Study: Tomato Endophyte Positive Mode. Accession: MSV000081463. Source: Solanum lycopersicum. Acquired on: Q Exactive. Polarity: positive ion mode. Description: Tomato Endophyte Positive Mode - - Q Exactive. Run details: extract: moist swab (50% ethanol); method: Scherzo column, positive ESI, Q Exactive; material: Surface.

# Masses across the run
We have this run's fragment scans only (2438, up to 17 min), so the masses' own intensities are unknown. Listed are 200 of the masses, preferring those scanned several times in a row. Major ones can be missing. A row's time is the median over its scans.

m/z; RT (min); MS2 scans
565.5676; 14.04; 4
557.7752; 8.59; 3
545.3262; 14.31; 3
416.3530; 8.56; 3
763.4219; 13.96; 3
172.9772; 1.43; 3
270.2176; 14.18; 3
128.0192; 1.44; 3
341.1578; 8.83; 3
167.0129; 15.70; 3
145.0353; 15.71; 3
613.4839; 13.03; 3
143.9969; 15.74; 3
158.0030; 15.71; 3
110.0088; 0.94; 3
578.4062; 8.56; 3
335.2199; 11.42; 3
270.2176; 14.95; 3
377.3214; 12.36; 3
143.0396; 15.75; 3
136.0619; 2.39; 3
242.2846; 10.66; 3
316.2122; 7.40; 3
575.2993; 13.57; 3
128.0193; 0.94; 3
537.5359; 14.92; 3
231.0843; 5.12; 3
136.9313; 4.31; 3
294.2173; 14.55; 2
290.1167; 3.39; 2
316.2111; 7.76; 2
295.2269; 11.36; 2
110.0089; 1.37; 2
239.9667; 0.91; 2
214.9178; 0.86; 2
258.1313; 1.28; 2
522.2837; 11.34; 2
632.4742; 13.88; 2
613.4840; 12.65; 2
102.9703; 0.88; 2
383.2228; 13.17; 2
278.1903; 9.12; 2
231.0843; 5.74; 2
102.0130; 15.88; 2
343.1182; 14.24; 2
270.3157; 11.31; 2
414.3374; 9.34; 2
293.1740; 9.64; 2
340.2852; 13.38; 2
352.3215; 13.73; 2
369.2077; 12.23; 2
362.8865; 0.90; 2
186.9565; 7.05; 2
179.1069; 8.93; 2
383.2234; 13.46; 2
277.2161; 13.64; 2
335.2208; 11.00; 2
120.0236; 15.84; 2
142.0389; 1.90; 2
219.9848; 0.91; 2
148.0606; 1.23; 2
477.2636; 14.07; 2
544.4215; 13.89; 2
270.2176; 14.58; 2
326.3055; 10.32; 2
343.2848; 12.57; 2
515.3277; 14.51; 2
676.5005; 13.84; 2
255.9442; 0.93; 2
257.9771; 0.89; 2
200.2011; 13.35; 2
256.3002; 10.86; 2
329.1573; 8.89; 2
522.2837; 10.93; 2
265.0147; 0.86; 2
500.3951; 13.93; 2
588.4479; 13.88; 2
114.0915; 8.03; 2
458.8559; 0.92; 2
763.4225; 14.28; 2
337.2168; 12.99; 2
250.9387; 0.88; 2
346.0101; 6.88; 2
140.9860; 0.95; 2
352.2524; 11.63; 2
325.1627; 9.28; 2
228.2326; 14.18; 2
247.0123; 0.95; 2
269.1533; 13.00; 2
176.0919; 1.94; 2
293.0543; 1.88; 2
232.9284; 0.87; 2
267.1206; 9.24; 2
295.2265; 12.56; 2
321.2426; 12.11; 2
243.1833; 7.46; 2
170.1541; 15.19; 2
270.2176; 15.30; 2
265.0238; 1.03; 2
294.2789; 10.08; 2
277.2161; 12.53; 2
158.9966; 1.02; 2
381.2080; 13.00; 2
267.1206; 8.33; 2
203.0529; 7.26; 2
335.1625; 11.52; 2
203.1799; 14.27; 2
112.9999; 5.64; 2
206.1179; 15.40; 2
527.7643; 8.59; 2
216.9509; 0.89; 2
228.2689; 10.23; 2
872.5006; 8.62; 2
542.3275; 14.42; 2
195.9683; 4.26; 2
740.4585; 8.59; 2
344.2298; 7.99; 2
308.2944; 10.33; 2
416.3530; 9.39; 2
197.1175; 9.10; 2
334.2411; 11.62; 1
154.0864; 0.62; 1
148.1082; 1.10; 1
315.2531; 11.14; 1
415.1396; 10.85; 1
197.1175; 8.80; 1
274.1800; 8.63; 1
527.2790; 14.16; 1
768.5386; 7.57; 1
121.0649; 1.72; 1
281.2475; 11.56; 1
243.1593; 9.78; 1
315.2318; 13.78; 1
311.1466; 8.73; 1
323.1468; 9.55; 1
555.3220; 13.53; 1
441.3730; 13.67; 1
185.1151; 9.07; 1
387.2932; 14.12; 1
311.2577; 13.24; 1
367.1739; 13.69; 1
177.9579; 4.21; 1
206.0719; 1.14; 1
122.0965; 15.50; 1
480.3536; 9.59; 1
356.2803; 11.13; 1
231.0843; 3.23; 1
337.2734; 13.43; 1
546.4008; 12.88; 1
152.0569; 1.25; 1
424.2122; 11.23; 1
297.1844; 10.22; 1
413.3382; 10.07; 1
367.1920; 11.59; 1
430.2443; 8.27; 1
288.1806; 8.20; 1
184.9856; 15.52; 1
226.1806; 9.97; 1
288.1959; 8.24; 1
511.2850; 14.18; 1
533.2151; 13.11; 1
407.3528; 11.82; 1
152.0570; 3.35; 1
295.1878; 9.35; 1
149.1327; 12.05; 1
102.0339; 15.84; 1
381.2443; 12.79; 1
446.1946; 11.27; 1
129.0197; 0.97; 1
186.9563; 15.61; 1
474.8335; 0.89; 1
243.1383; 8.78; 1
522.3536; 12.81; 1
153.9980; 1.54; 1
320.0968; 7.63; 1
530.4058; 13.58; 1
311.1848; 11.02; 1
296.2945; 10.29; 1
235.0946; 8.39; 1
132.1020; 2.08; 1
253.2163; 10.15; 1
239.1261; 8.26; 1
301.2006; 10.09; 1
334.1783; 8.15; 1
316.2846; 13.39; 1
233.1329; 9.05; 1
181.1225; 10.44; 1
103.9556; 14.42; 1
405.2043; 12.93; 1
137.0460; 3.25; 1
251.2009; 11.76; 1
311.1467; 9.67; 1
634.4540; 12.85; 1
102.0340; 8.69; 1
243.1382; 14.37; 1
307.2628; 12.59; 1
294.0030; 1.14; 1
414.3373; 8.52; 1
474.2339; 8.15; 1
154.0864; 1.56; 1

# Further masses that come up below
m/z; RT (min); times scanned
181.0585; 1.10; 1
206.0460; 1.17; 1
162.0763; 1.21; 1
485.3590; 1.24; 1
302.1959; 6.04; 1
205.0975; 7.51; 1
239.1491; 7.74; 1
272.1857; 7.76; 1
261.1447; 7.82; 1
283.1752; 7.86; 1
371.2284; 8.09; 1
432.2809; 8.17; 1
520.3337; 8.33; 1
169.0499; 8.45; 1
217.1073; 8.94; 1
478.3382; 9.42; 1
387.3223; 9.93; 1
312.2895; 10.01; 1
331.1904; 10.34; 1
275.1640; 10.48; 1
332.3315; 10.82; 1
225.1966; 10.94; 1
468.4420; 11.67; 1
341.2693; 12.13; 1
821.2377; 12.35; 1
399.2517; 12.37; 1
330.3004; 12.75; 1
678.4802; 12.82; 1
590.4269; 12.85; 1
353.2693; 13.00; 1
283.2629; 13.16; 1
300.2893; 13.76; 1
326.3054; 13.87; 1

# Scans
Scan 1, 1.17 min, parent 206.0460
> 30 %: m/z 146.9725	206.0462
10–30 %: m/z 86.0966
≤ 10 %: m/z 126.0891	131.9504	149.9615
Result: [M+Na]+ of C5H13NO4S, probably choline sulfate, C[N+](C)(C)CCOS(=O)(=O)[O-]. Class: Organic sulfuric acids and derivatives.
Ranked candidates for C5H13NO4S [M+Na]+: 80% choline sulfate, C[N+](C)(C)CCOS(=O)(=O)[O-]; 20% other
Assigned peaks: 206.0462 = C5H13NNaO4S+ precursor; 146.9725 = C2H4NaO4S+ (loss of C3H9N); 126.0891 = C5H13NNaO+ from *OCC[N+](C)(C)C; 86.0966 = C5H12N+

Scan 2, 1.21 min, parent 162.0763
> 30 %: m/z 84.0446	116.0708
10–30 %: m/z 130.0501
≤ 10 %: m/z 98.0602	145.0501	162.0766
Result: Glutamic acid gamma methyl ester, C6H11NO4, [M+H]+, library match (level 2). SMILES C(=O)(O)C(N)CCC(=O)OC.
Assigned peaks: 162.0766 = C6H12NO4+ precursor; 145.0501 = C6H9O4+ (loss of NH3); 130.0501 = C5H8NO3+ (loss of CH4O); 116.0708 = C5H10NO2+ (loss of CH2O2); 98.0602 = C5H8NO+ (loss of CH2O2 + H2O); 84.0446 = C4H6NO+ (loss of C2H6O3)

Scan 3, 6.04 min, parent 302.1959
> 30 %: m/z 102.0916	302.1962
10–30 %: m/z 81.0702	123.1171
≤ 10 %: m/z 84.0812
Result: [M+H]+ of C15H27NO5; a weak lead is CC1(C)CC(OC(=O)CCC(=O)O)CC(C)(C)N1CCO or something close to it.
Ranked candidates for C15H27NO5 [M+H]+: 36% CC1(C)CC(OC(=O)CCC(=O)O)CC(C)(C)N1CCO; 7% CC1(C)CC(O)CC(C)(C)N1CCOC(=O)CCC(=O)O; 3% CCON1C(C)(C)CC(OC(=O)CCC(=O)O)CC1(C)C; 54% other
Assigned peaks: 302.1962 = C15H28NO5+ precursor; 123.1171 = C9H15+; 102.0916 = C5H12NO+; 84.0812 = C5H10N+; 81.0702 = C6H9+

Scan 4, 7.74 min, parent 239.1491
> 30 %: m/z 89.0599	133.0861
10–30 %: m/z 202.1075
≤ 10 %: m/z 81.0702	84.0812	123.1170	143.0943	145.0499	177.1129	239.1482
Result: [M+H]+ of C10H22O6; best candidate, uncertain: pentaethylene glycol, OCCOCCOCCOCCOCCO.
Ranked candidates for C10H22O6 [M+H]+: 61% pentaethylene glycol, OCCOCCOCCOCCOCCO; 39% other
Assigned peaks: 239.1482 = C10H23O6+ precursor; 177.1129 = C8H17O4+ (loss of C2H6O2); 133.0861 = C6H13O3+; 123.1170 = C9H15+; 89.0599 = C4H9O2+; 81.0702 = C6H9+

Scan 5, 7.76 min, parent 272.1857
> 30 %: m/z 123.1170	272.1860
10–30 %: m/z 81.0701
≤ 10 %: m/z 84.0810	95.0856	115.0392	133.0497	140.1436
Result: [M+H]+ of C14H25NO4; a weak lead is COC(=O)CCC(=O)OC1CC(C)(C)NC(C)(C)C1 or something close to it.
Ranked candidates for C14H25NO4 [M+H]+: 38% COC(=O)CCC(=O)OC1CC(C)(C)NC(C)(C)C1; 37% CC1(C)CC(OC(=O)CCCC(=O)O)CC(C)(C)N1; 25% other
Assigned peaks: 272.1860 = C14H26NO4+ precursor; 140.1436 = C9H18N+; 133.0497 = C5H9O4+; 123.1170 = C9H15+; 115.0392 = C5H7O3+; 95.0856 = C7H11+; 84.0810 = C5H10N+; 81.0701 = C6H9+

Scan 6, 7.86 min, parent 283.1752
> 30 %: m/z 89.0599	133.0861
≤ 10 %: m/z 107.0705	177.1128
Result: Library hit: Hexaethylene glycol; C12H26O7; [M+H]+; OCCOCCOCCOCCOCCOCCO.
Assigned peaks: 177.1128 = C8H17O4+ from *CCOCCOCCOCCO; 133.0861 = C6H13O3+ from *CCOCCOCCO; 89.0599 = C4H9O2+ from *CCOCCO

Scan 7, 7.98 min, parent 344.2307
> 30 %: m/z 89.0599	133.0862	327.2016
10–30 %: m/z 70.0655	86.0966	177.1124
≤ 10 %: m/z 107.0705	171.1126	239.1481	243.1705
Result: [M+NH4]+ of C14H30O8: heptaethylene glycol, OCCOCCOCCOCCOCCOCCOCCO.
Ranked candidates for C14H30O8 [M+NH4]+: 91% heptaethylene glycol, OCCOCCOCCOCCOCCOCCOCCO; 9% other
Assigned peaks: 327.2016 = C14H31O8+ (loss of NH3); 239.1481 = C10H23O6+ from *OCCOCCOCCOCCOCCO; 177.1124 = C8H17O4+ from *CCOCCOCCOCCO; 133.0862 = C6H13O3+ from *CCOCCOCCO; 107.0705 = C4H11O3+ from *OCCOCCO; 89.0599 = C4H9O2+ from *CCOCCO

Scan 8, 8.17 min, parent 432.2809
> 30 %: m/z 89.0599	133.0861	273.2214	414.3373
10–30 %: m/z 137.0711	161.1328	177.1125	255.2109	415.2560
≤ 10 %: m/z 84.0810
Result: [M+NH4]+ of C18H38O10; best candidate, uncertain: Nonaethylene glycol, OCCOCCOCCOCCOCCOCCOCCOCCOCCO.
Ranked candidates for C18H38O10 [M+NH4]+: 58% Nonaethylene glycol, OCCOCCOCCOCCOCCOCCOCCOCCOCCO; 4% CCOC(O)COCCOCCOCCOCCOCCOCCOCCO; 38% other
Assigned peaks: 415.2560 = C18H39O10+ (loss of NH3); 177.1125 = C8H17O4+; 161.1328 = C12H17+; 133.0861 = C6H13O3+; 89.0599 = C4H9O2+

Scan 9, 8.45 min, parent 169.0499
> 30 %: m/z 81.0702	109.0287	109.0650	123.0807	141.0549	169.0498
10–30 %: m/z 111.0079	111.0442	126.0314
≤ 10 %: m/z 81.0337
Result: [M+H]+ of C8H8O4; best candidate, uncertain: 2,6-Dimethoxyquinone, COC1=CC(=O)C=C(OC)C1=O. Class: Organooxygen compounds.
Ranked candidates for C8H8O4 [M+H]+: 66% 2,6-Dimethoxyquinone, COC1=CC(=O)C=C(OC)C1=O; 8% 2,5-Dimethoxy-1,4-benzoquinone, COC1=CC(=O)C(OC)=CC1=O; 7% 4,5-dimethoxycyclohexa-3,5-diene-1,2-dione, COC1=CC(=O)C(=O)C=C1OC; 3% 3,5-dimethoxycyclohexa-3,5-diene-1,2-dione, COC1=CC(=O)C(=O)C(OC)=C1; 16% other
Assigned peaks: 169.0498 = C8H9O4+ precursor; 141.0549 = C7H9O3+ (loss of CO); 126.0314 = C6H6O3+•; 111.0442 = C6H7O2+ (loss of C2H2O2); 111.0079 = C5H3O3+ (loss of C3H6O); 109.0287 = C6H5O2+ (loss of C2H4O2); 81.0702 = C6H9+ (loss of C2O4); 81.0337 = C5H5O+ (loss of C3H4O3)

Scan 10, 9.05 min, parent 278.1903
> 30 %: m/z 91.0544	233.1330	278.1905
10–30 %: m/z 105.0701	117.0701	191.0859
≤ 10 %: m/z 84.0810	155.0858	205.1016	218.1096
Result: Level 2: Amitriptyline | C20H23N | [M+H]+ | CN(C)CCC=C1c2ccccc2CCc2ccccc21. (Dibenzocycloheptenes).
Assigned peaks: 278.1905 = C20H24N+ precursor; 233.1330 = C18H17+ (loss of C2H7N); 218.1096 = C17H14+•; 205.1016 = C16H13+ from *C=C1c2ccccc2CCc2ccccc21; 191.0859 = C15H11+ (loss of C5H13N); 155.0858 = C12H11+; 117.0701 = C9H9+; 105.0701 = C8H9+; 91.0544 = C7H7+ benzyl/tropylium; 84.0810 = C5H10N+

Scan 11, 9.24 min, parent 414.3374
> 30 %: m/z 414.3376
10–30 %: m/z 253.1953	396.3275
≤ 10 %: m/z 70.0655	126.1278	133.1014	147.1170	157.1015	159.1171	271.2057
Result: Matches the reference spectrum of Solasodine. Formula C27H43NO2, ion [M+H]+, structure CC1CCC2(NC1)OC1CC3C4CC=C5CC(O)CCC5(C)C4CCC3(C)C1C2C.
Assigned peaks: 414.3376 = C27H44NO2+ precursor; 396.3275 = C27H42NO+ (loss of H2O); 271.2057 = C19H27O+; 253.1953 = C19H25+; 159.1171 = C12H15+; 157.1015 = C12H13+; 147.1170 = C11H15+; 133.1014 = C10H13+; 126.1278 = C8H16N+; 70.0655 = C4H8N+

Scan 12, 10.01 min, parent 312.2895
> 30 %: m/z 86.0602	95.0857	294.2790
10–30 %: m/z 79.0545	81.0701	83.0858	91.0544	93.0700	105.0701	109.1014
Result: Tentatively the lipid SPB 19:2;O2 (C19H37NO2, [M+H]+).
Assigned peaks: 294.2790 = C19H36NO+ (loss of H2O); 109.1014 = C8H13+; 105.0701 = C8H9+; 95.0857 = C7H11+; 93.0700 = C7H9+; 91.0544 = C7H7+; 86.0602 = C4H8NO+; 83.0858 = C6H11+; 81.0701 = C6H9+; 79.0545 = C6H7+

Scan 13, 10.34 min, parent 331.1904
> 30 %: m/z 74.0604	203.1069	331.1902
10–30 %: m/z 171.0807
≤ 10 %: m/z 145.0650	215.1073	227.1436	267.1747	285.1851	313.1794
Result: [M+H]+ of C20H26O4; a weak lead is 15-Hydroxy-7-oxodehydroabietic acid, CC(C)(O)c1ccc2c(c1)C(=O)CC1C(C)(C(=O)O)CCCC21C or something close to it.
Ranked candidates for C20H26O4 [M+H]+: 39% 15-Hydroxy-7-oxodehydroabietic acid, CC(C)(O)c1ccc2c(c1)C(=O)CC1C(C)(C(=O)O)CCCC21C; 61% other
Assigned peaks: 331.1902 = C20H27O4+ precursor; 313.1794 = C20H25O3+ (loss of H2O); 285.1851 = C19H25O2+ (loss of CH2O2); 267.1747 = C19H23O+ (loss of CH2O2 + H2O); 227.1436 = C16H19O+; 215.1073 = C14H15O2+; 203.1069 = C13H15O2+; 171.0807 = C12H11O+; 145.0650 = C10H9O+

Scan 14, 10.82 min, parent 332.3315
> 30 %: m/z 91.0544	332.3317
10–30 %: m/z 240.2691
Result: [M]+ of C23H42N; a weak lead is Benzyl-dimethyl-tetradecylammonium, CCCCCCCCCCCCCC[N+](C)(C)Cc1ccccc1 or something close to it. Class: Benzene and substituted derivatives.
Assigned peaks: 332.3317 = C23H42N+ precursor; 240.2691 = C16H34N+ (loss of C7H8); 91.0544 = C7H7+

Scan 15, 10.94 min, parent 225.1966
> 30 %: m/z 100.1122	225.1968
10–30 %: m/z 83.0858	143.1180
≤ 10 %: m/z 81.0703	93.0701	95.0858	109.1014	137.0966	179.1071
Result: [M+H]+ of C13H24N2O; best candidate, uncertain: Dicyclohexylurea, O=C(NC1CCCCC1)NC1CCCCC1.
Ranked candidates for C13H24N2O [M+H]+: 69% Dicyclohexylurea, O=C(NC1CCCCC1)NC1CCCCC1; 31% other
Assigned peaks: 225.1968 = C13H25N2O+ precursor; 143.1180 = C7H15N2O+ (loss of C6H10); 137.0966 = C9H13O+ (loss of C4H12N2); 109.1014 = C8H13+; 100.1122 = C6H14N+; 95.0858 = C7H11+; 93.0701 = C7H9+; 83.0858 = C6H11+; 81.0703 = C6H9+

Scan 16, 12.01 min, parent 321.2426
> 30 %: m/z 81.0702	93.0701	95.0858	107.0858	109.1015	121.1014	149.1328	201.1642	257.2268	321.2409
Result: Formula C20H32O3, ion [M+H]+. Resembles 6-Oxocativic acid (CC1=CC(=O)C2C(C)(C)CCCC2(C)C1CCC(C)CC(=O)O) but not peak for peak; possibly an isomer. Ambiguous: CC1=C(CCC(C)CC(=O)O)C2(C)CCCC(C)(C)C2C(=O)C1 fits too. Compound class: Lipids and lipid-like molecules / Prenol lipids.
Assigned peaks: 321.2409 = C20H33O3+ precursor; 257.2268 = C19H29+ (loss of CH2O2 + H2O); 149.1328 = C11H17+; 121.1014 = C9H13+; 109.1015 = C8H13+; 107.0858 = C8H11+; 95.0858 = C7H11+; 93.0701 = C7H9+; 81.0702 = C6H9+

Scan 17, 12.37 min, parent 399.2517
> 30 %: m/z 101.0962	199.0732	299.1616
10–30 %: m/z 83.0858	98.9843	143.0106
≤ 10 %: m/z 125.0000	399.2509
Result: Level 3: C18H39O7P | [M+H]+ | Tri(butoxyethyl)phosphate or isomer | CCCCOCCOP(=O)(OCCOCCCC)OCCOCCCC. Class: Organic acids and derivatives > Organic phosphoric acids and derivatives.
Assigned peaks: 399.2509 = C18H40O7P+ precursor; 299.1616 = C12H28O6P+; 199.0732 = C6H16O5P+; 143.0106 = C2H8O5P+; 125.0000 = C2H6O4P+; 101.0962 = C6H13O+; 98.9843 = H4O4P+; 83.0858 = C6H11+

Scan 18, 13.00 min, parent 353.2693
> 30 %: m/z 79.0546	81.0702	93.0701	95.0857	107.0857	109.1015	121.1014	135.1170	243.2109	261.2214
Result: Tentatively the lipid MG 18:3 (C21H36O4, [M+H]+).
Assigned peaks: 261.2214 = C18H29O+ (loss of C3H8O3); 243.2109 = C18H27+; 135.1170 = C10H15+; 121.1014 = C9H13+; 109.1015 = C8H13+; 107.0857 = C8H11+; 95.0857 = C7H11+; 93.0701 = C7H9+; 81.0702 = C6H9+; 79.0546 = C6H7+

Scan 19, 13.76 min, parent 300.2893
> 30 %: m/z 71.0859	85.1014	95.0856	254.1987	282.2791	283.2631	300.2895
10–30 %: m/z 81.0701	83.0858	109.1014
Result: [M+H]+ of C18H37NO2; probably Palmitoylethanolamide, CCCCCCCCCCCCCCCC(=O)NCCO or a near isomer. Class: Organonitrogen compounds.
Assigned peaks: 300.2895 = C18H38NO2+ precursor; 283.2631 = C18H35O2+ (loss of NH3); 282.2791 = C18H36NO+ (loss of H2O); 109.1014 = C8H13+; 95.0856 = C7H11+; 85.1014 = C6H13+; 83.0858 = C6H11+; 81.0701 = C6H9+; 71.0859 = C5H11+

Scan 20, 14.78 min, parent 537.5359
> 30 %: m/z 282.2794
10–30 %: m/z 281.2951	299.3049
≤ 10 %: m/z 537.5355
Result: [M+H]+ of C34H68N2O2; probably N-[2-(hexadecanoylamino)ethyl]hexadecanamide, CCCCCCCCCCCCCCCC(=O)NCCNC(=O)CCCCCCCCCCCCCCC or a near isomer. Class: Fatty Acyls.
Assigned peaks: 537.5355 = C34H69N2O2+ precursor; 299.3049 = C18H39N2O+; 282.2794 = C18H36NO+; 281.2951 = C18H37N2+

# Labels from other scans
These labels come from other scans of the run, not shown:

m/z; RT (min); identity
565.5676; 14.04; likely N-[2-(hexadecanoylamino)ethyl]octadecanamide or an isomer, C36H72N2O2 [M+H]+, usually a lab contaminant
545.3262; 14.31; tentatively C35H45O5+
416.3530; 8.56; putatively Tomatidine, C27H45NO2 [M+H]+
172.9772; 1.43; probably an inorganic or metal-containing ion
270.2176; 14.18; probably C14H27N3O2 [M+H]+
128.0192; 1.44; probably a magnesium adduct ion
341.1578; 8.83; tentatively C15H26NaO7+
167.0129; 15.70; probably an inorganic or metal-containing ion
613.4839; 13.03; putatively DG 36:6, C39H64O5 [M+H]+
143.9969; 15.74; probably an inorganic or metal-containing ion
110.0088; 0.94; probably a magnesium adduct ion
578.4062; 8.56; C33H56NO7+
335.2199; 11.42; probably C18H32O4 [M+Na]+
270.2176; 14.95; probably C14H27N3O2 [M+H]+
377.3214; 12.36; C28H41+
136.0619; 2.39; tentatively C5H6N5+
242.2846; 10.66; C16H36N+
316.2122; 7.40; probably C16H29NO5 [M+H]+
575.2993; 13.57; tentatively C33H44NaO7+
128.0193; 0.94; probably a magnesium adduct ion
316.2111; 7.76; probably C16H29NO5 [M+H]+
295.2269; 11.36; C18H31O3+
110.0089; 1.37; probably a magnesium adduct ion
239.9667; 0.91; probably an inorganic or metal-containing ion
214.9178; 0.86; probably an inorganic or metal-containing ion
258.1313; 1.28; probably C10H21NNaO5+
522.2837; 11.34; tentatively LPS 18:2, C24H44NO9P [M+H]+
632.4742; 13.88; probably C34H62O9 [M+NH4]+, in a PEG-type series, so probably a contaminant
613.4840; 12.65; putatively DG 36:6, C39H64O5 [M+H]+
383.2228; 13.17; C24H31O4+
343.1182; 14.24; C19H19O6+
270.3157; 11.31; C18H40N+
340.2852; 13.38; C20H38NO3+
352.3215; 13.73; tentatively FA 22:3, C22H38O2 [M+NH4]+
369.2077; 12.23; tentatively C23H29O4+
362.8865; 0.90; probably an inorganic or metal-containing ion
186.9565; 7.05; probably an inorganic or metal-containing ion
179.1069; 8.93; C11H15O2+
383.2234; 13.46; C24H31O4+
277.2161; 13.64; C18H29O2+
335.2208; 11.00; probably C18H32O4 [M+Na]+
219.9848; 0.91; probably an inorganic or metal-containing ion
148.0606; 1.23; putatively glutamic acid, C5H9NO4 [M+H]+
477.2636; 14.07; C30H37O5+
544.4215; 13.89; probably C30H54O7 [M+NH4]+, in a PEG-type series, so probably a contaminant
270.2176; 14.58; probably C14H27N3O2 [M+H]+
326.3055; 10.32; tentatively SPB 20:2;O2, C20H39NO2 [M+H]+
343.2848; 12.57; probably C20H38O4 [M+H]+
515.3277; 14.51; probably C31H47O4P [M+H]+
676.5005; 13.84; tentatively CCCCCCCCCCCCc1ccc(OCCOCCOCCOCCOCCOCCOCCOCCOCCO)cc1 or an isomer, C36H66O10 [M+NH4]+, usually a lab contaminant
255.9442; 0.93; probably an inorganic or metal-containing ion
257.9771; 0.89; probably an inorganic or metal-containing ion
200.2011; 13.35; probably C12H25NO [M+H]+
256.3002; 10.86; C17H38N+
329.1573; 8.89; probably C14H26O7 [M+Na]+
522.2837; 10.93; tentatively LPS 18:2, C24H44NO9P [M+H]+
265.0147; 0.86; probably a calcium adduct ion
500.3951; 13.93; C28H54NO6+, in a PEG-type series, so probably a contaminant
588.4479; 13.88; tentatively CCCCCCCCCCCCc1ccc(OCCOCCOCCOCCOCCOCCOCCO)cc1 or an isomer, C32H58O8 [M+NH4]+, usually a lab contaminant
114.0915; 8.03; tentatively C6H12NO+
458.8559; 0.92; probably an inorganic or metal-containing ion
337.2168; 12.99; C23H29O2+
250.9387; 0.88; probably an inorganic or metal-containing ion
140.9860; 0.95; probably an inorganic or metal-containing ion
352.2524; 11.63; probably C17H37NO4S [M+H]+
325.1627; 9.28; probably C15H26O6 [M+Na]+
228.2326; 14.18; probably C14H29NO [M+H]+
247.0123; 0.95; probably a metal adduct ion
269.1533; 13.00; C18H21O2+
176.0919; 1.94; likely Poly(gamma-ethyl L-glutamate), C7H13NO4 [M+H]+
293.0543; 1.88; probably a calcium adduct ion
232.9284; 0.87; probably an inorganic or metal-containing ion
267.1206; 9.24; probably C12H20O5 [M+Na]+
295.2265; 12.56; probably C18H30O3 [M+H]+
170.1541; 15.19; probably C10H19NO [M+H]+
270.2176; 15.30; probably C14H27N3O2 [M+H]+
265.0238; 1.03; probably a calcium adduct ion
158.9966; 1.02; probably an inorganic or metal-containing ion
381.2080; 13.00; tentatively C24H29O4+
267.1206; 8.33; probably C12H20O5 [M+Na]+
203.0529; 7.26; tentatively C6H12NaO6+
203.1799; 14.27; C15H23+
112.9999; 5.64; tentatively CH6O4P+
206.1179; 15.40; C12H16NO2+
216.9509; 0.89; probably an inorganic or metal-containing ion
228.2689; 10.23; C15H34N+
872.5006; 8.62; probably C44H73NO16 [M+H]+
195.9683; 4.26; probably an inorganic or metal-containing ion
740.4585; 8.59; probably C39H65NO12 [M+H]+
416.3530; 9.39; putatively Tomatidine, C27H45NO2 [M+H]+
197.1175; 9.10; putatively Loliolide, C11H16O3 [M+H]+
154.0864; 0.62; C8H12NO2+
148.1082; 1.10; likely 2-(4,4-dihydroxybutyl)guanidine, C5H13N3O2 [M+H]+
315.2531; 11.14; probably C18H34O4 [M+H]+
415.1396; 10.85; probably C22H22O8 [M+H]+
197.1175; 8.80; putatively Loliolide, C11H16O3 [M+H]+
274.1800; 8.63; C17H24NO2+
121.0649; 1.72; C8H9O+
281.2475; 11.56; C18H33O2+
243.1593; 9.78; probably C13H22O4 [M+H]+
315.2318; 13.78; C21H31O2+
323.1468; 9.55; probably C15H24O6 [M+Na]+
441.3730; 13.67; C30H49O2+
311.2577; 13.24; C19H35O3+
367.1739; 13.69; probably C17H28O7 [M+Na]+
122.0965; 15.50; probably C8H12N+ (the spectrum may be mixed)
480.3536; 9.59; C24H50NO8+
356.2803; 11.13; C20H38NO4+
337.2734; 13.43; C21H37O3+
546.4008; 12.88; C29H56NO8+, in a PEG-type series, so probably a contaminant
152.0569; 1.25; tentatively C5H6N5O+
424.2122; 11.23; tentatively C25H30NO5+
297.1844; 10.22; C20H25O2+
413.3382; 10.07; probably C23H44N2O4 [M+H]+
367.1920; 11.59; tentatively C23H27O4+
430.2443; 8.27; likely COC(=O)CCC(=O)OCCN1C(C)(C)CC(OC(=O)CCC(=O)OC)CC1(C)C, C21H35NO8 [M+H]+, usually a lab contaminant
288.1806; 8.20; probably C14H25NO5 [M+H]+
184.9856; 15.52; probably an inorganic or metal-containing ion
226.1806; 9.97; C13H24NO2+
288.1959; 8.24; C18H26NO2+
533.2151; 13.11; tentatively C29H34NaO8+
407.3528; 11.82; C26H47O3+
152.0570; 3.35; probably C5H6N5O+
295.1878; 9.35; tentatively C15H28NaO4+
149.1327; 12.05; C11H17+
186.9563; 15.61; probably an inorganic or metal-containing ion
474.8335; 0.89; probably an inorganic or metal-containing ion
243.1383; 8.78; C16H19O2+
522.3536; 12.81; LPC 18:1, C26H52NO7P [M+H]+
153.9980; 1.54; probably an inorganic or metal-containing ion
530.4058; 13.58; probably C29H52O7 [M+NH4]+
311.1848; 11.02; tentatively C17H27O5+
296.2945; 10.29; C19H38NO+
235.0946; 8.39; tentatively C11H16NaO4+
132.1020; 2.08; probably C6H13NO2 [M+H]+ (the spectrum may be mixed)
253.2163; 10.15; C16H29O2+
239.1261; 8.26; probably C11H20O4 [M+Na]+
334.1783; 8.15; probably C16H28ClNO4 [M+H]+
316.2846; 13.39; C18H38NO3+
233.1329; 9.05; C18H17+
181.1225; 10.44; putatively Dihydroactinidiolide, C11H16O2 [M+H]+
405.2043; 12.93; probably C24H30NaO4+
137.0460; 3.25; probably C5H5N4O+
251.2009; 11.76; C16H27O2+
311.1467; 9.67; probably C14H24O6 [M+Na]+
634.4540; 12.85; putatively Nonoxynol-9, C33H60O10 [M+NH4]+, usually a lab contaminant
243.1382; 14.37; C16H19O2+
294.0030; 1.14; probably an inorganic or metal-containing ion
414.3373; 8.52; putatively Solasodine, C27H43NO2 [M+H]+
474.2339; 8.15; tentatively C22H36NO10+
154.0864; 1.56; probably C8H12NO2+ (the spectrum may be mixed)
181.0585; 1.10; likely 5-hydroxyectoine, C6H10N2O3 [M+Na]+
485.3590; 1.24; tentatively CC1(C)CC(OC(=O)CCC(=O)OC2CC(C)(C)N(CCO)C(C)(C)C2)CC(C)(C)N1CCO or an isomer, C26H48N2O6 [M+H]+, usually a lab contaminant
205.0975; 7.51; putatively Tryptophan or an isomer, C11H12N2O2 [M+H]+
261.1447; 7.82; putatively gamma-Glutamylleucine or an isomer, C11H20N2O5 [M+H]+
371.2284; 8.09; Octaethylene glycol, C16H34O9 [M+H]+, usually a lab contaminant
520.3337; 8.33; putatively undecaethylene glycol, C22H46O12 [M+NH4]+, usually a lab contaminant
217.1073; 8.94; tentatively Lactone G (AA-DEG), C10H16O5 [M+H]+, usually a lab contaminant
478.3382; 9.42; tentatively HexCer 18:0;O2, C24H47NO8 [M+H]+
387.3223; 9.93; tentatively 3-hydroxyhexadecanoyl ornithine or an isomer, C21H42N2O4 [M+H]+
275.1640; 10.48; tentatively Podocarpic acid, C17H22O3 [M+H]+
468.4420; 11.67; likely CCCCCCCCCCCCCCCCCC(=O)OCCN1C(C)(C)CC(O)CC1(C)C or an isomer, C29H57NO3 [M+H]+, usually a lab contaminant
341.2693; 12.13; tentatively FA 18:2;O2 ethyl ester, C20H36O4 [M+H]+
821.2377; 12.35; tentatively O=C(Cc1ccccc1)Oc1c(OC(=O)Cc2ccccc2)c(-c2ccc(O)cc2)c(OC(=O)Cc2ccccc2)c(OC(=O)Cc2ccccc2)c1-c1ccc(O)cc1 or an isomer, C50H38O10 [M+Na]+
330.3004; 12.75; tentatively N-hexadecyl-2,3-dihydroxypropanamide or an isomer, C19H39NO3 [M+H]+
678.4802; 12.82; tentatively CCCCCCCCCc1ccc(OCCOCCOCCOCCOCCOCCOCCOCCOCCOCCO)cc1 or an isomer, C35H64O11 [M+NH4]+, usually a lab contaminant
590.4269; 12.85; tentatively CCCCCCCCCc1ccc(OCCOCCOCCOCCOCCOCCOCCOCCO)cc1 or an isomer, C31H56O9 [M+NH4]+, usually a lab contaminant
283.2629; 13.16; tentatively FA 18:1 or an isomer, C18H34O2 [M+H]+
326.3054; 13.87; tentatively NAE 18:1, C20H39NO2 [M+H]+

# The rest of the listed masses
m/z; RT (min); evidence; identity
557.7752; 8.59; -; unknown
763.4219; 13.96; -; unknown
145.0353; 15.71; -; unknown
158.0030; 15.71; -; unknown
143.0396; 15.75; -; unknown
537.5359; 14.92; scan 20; likely N-[2-(hexadecanoylamino)ethyl]hexadecanamide or an isomer, C34H68N2O2 [M+H]+, usually a lab contaminant
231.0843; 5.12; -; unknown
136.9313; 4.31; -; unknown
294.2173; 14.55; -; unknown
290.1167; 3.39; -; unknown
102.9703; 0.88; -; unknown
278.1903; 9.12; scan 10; putatively Amitriptyline, C20H23N [M+H]+
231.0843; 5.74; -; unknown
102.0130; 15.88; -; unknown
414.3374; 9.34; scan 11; putatively Solasodine, C27H43NO2 [M+H]+
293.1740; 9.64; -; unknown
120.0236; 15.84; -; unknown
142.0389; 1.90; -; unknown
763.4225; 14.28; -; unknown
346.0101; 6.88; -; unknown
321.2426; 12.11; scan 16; tentatively 6-Oxocativic acid or an isomer, C20H32O3 [M+H]+
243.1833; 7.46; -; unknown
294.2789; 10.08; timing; probably [M+H-H2O]+ of the molecule that gives 312.2895 (tentatively SPB 19:2;O2)
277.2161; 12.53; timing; probably [M+H-H2O]+ of the molecule that gives 295.2265 (C18H30O3)
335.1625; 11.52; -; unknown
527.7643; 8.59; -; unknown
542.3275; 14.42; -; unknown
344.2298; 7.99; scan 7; heptaethylene glycol, C14H30O8 [M+NH4]+, usually a lab contaminant
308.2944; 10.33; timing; probably [M+H-H2O]+ of the molecule that gives 326.3055 (tentatively SPB 20:2;O2)
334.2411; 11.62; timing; probably [M+H-H2O]+ of the molecule that gives 352.2524 (C17H37NO4S)
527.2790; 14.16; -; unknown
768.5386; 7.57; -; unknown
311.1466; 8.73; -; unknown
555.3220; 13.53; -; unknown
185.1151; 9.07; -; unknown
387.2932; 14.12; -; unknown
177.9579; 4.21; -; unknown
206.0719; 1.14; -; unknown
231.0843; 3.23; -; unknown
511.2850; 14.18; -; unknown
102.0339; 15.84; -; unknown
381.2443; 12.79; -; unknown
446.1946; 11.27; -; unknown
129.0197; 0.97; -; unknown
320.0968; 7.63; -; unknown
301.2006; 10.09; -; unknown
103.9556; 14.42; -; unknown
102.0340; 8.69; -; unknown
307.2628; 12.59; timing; probably [M+H-2H2O]+ of the molecule that gives 343.2848 (C20H38O4)
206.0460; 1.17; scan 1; likely choline sulfate, C5H13NO4S [M+Na]+
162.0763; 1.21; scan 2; putatively Glutamic acid gamma methyl ester, C6H11NO4 [M+H]+
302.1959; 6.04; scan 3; tentatively CC1(C)CC(OC(=O)CCC(=O)O)CC(C)(C)N1CCO or an isomer, C15H27NO5 [M+H]+, usually a lab contaminant
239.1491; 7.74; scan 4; tentatively pentaethylene glycol, C10H22O6 [M+H]+, usually a lab contaminant
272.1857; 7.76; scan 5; tentatively COC(=O)CCC(=O)OC1CC(C)(C)NC(C)(C)C1 or an isomer, C14H25NO4 [M+H]+, usually a lab contaminant
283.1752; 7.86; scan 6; putatively Hexaethylene glycol, C12H26O7 [M+H]+, usually a lab contaminant
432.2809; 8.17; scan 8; tentatively Nonaethylene glycol, C18H38O10 [M+NH4]+, usually a lab contaminant
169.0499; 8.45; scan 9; tentatively 2,6-Dimethoxyquinone, C8H8O4 [M+H]+
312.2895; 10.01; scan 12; tentatively SPB 19:2;O2, C19H37NO2 [M+H]+
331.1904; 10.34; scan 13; tentatively 15-Hydroxy-7-oxodehydroabietic acid or an isomer, C20H26O4 [M+H]+
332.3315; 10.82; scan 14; tentatively Benzyl-dimethyl-tetradecylammonium or an isomer, C23H42N [M]+, usually a lab contaminant
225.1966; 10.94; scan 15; tentatively Dicyclohexylurea, C13H24N2O [M+H]+, usually a lab contaminant
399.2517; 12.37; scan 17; tentatively Tri(butoxyethyl)phosphate or an isomer, C18H39O7P [M+H]+, usually a lab contaminant
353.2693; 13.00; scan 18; tentatively MG 18:3, C21H36O4 [M+H]+
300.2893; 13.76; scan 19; likely Palmitoylethanolamide or an isomer, C18H37NO2 [M+H]+

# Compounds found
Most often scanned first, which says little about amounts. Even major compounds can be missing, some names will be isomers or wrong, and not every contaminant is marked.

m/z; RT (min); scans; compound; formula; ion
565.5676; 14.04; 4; likely N-[2-(hexadecanoylamino)ethyl]octadecanamide or an isomer, usually a lab contaminant; C36H72N2O2; [M+H]+
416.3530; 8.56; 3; putatively Tomatidine; C27H45NO2; [M+H]+
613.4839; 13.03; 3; putatively DG 36:6; C39H64O5; [M+H]+
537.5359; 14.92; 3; likely N-[2-(hexadecanoylamino)ethyl]hexadecanamide or an isomer, usually a lab contaminant; C34H68N2O2; [M+H]+
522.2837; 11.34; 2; tentatively LPS 18:2; C24H44NO9P; [M+H]+
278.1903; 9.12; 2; putatively Amitriptyline; C20H23N; [M+H]+
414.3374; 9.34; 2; putatively Solasodine; C27H43NO2; [M+H]+
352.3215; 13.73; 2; tentatively FA 22:3; C22H38O2; [M+NH4]+
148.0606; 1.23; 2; putatively glutamic acid; C5H9NO4; [M+H]+
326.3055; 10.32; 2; tentatively SPB 20:2;O2; C20H39NO2; [M+H]+
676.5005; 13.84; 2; tentatively CCCCCCCCCCCCc1ccc(OCCOCCOCCOCCOCCOCCOCCOCCOCCO)cc1 or an isomer, usually a lab contaminant; C36H66O10; [M+NH4]+
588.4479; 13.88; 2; tentatively CCCCCCCCCCCCc1ccc(OCCOCCOCCOCCOCCOCCOCCO)cc1 or an isomer, usually a lab contaminant; C32H58O8; [M+NH4]+
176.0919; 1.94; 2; likely Poly(gamma-ethyl L-glutamate); C7H13NO4; [M+H]+
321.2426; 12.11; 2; tentatively 6-Oxocativic acid or an isomer; C20H32O3; [M+H]+
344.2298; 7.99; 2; heptaethylene glycol, usually a lab contaminant; C14H30O8; [M+NH4]+
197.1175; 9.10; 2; putatively Loliolide; C11H16O3; [M+H]+
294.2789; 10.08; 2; tentatively SPB 19:2;O2; C19H37NO2; probably [M+H-H2O]+
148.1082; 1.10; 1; likely 2-(4,4-dihydroxybutyl)guanidine; C5H13N3O2; [M+H]+
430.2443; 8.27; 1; likely COC(=O)CCC(=O)OCCN1C(C)(C)CC(OC(=O)CCC(=O)OC)CC1(C)C, usually a lab contaminant; C21H35NO8; [M+H]+
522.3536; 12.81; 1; LPC 18:1; C26H52NO7P; [M+H]+
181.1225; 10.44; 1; putatively Dihydroactinidiolide; C11H16O2; [M+H]+
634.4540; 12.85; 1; putatively Nonoxynol-9, usually a lab contaminant; C33H60O10; [M+NH4]+
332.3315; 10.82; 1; tentatively Benzyl-dimethyl-tetradecylammonium or an isomer, usually a lab contaminant; C23H42N; [M]+
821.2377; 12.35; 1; tentatively O=C(Cc1ccccc1)Oc1c(OC(=O)Cc2ccccc2)c(-c2ccc(O)cc2)c(OC(=O)Cc2ccccc2)c(OC(=O)Cc2ccccc2)c1-c1ccc(O)cc1 or an isomer; C50H38O10; [M+Na]+
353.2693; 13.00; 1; tentatively MG 18:3; C21H36O4; [M+H]+
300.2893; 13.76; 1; likely Palmitoylethanolamide or an isomer; C18H37NO2; [M+H]+
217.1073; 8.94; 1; tentatively Lactone G (AA-DEG), usually a lab contaminant; C10H16O5; [M+H]+
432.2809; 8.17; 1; tentatively Nonaethylene glycol, usually a lab contaminant; C18H38O10; [M+NH4]+
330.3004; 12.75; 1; tentatively N-hexadecyl-2,3-dihydroxypropanamide or an isomer; C19H39NO3; [M+H]+
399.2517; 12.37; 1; tentatively Tri(butoxyethyl)phosphate or an isomer, usually a lab contaminant; C18H39O7P; [M+H]+
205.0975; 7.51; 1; putatively Tryptophan or an isomer; C11H12N2O2; [M+H]+
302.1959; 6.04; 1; tentatively CC1(C)CC(OC(=O)CCC(=O)O)CC(C)(C)N1CCO or an isomer, usually a lab contaminant; C15H27NO5; [M+H]+
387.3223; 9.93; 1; tentatively 3-hydroxyhexadecanoyl ornithine or an isomer; C21H42N2O4; [M+H]+
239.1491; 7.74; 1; tentatively pentaethylene glycol, usually a lab contaminant; C10H22O6; [M+H]+
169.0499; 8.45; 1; tentatively 2,6-Dimethoxyquinone; C8H8O4; [M+H]+
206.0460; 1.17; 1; likely choline sulfate; C5H13NO4S; [M+Na]+
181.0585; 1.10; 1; likely 5-hydroxyectoine; C6H10N2O3; [M+Na]+
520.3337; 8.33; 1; putatively undecaethylene glycol, usually a lab contaminant; C22H46O12; [M+NH4]+
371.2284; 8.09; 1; Octaethylene glycol, usually a lab contaminant; C16H34O9; [M+H]+
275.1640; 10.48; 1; tentatively Podocarpic acid; C17H22O3; [M+H]+
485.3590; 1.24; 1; tentatively CC1(C)CC(OC(=O)CCC(=O)OC2CC(C)(C)N(CCO)C(C)(C)C2)CC(C)(C)N1CCO or an isomer, usually a lab contaminant; C26H48N2O6; [M+H]+
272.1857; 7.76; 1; tentatively COC(=O)CCC(=O)OC1CC(C)(C)NC(C)(C)C1 or an isomer, usually a lab contaminant; C14H25NO4; [M+H]+
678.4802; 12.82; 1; tentatively CCCCCCCCCc1ccc(OCCOCCOCCOCCOCCOCCOCCOCCOCCOCCO)cc1 or an isomer, usually a lab contaminant; C35H64O11; [M+NH4]+
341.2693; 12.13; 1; tentatively FA 18:2;O2 ethyl ester; C20H36O4; [M+H]+
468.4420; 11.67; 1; likely CCCCCCCCCCCCCCCCCC(=O)OCCN1C(C)(C)CC(O)CC1(C)C or an isomer, usually a lab contaminant; C29H57NO3; [M+H]+
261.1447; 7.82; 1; putatively gamma-Glutamylleucine or an isomer; C11H20N2O5; [M+H]+
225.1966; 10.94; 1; tentatively Dicyclohexylurea, usually a lab contaminant; C13H24N2O; [M+H]+
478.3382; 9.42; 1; tentatively HexCer 18:0;O2; C24H47NO8; [M+H]+
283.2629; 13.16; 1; tentatively FA 18:1 or an isomer; C18H34O2; [M+H]+
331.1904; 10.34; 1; tentatively 15-Hydroxy-7-oxodehydroabietic acid or an isomer; C20H26O4; [M+H]+
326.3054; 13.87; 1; tentatively NAE 18:1; C20H39NO2; [M+H]+
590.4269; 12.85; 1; tentatively CCCCCCCCCc1ccc(OCCOCCOCCOCCOCCOCCOCCOCCO)cc1 or an isomer, usually a lab contaminant; C31H56O9; [M+NH4]+
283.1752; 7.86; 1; putatively Hexaethylene glycol, usually a lab contaminant; C12H26O7; [M+H]+
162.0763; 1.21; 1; putatively Glutamic acid gamma methyl ester; C6H11NO4; [M+H]+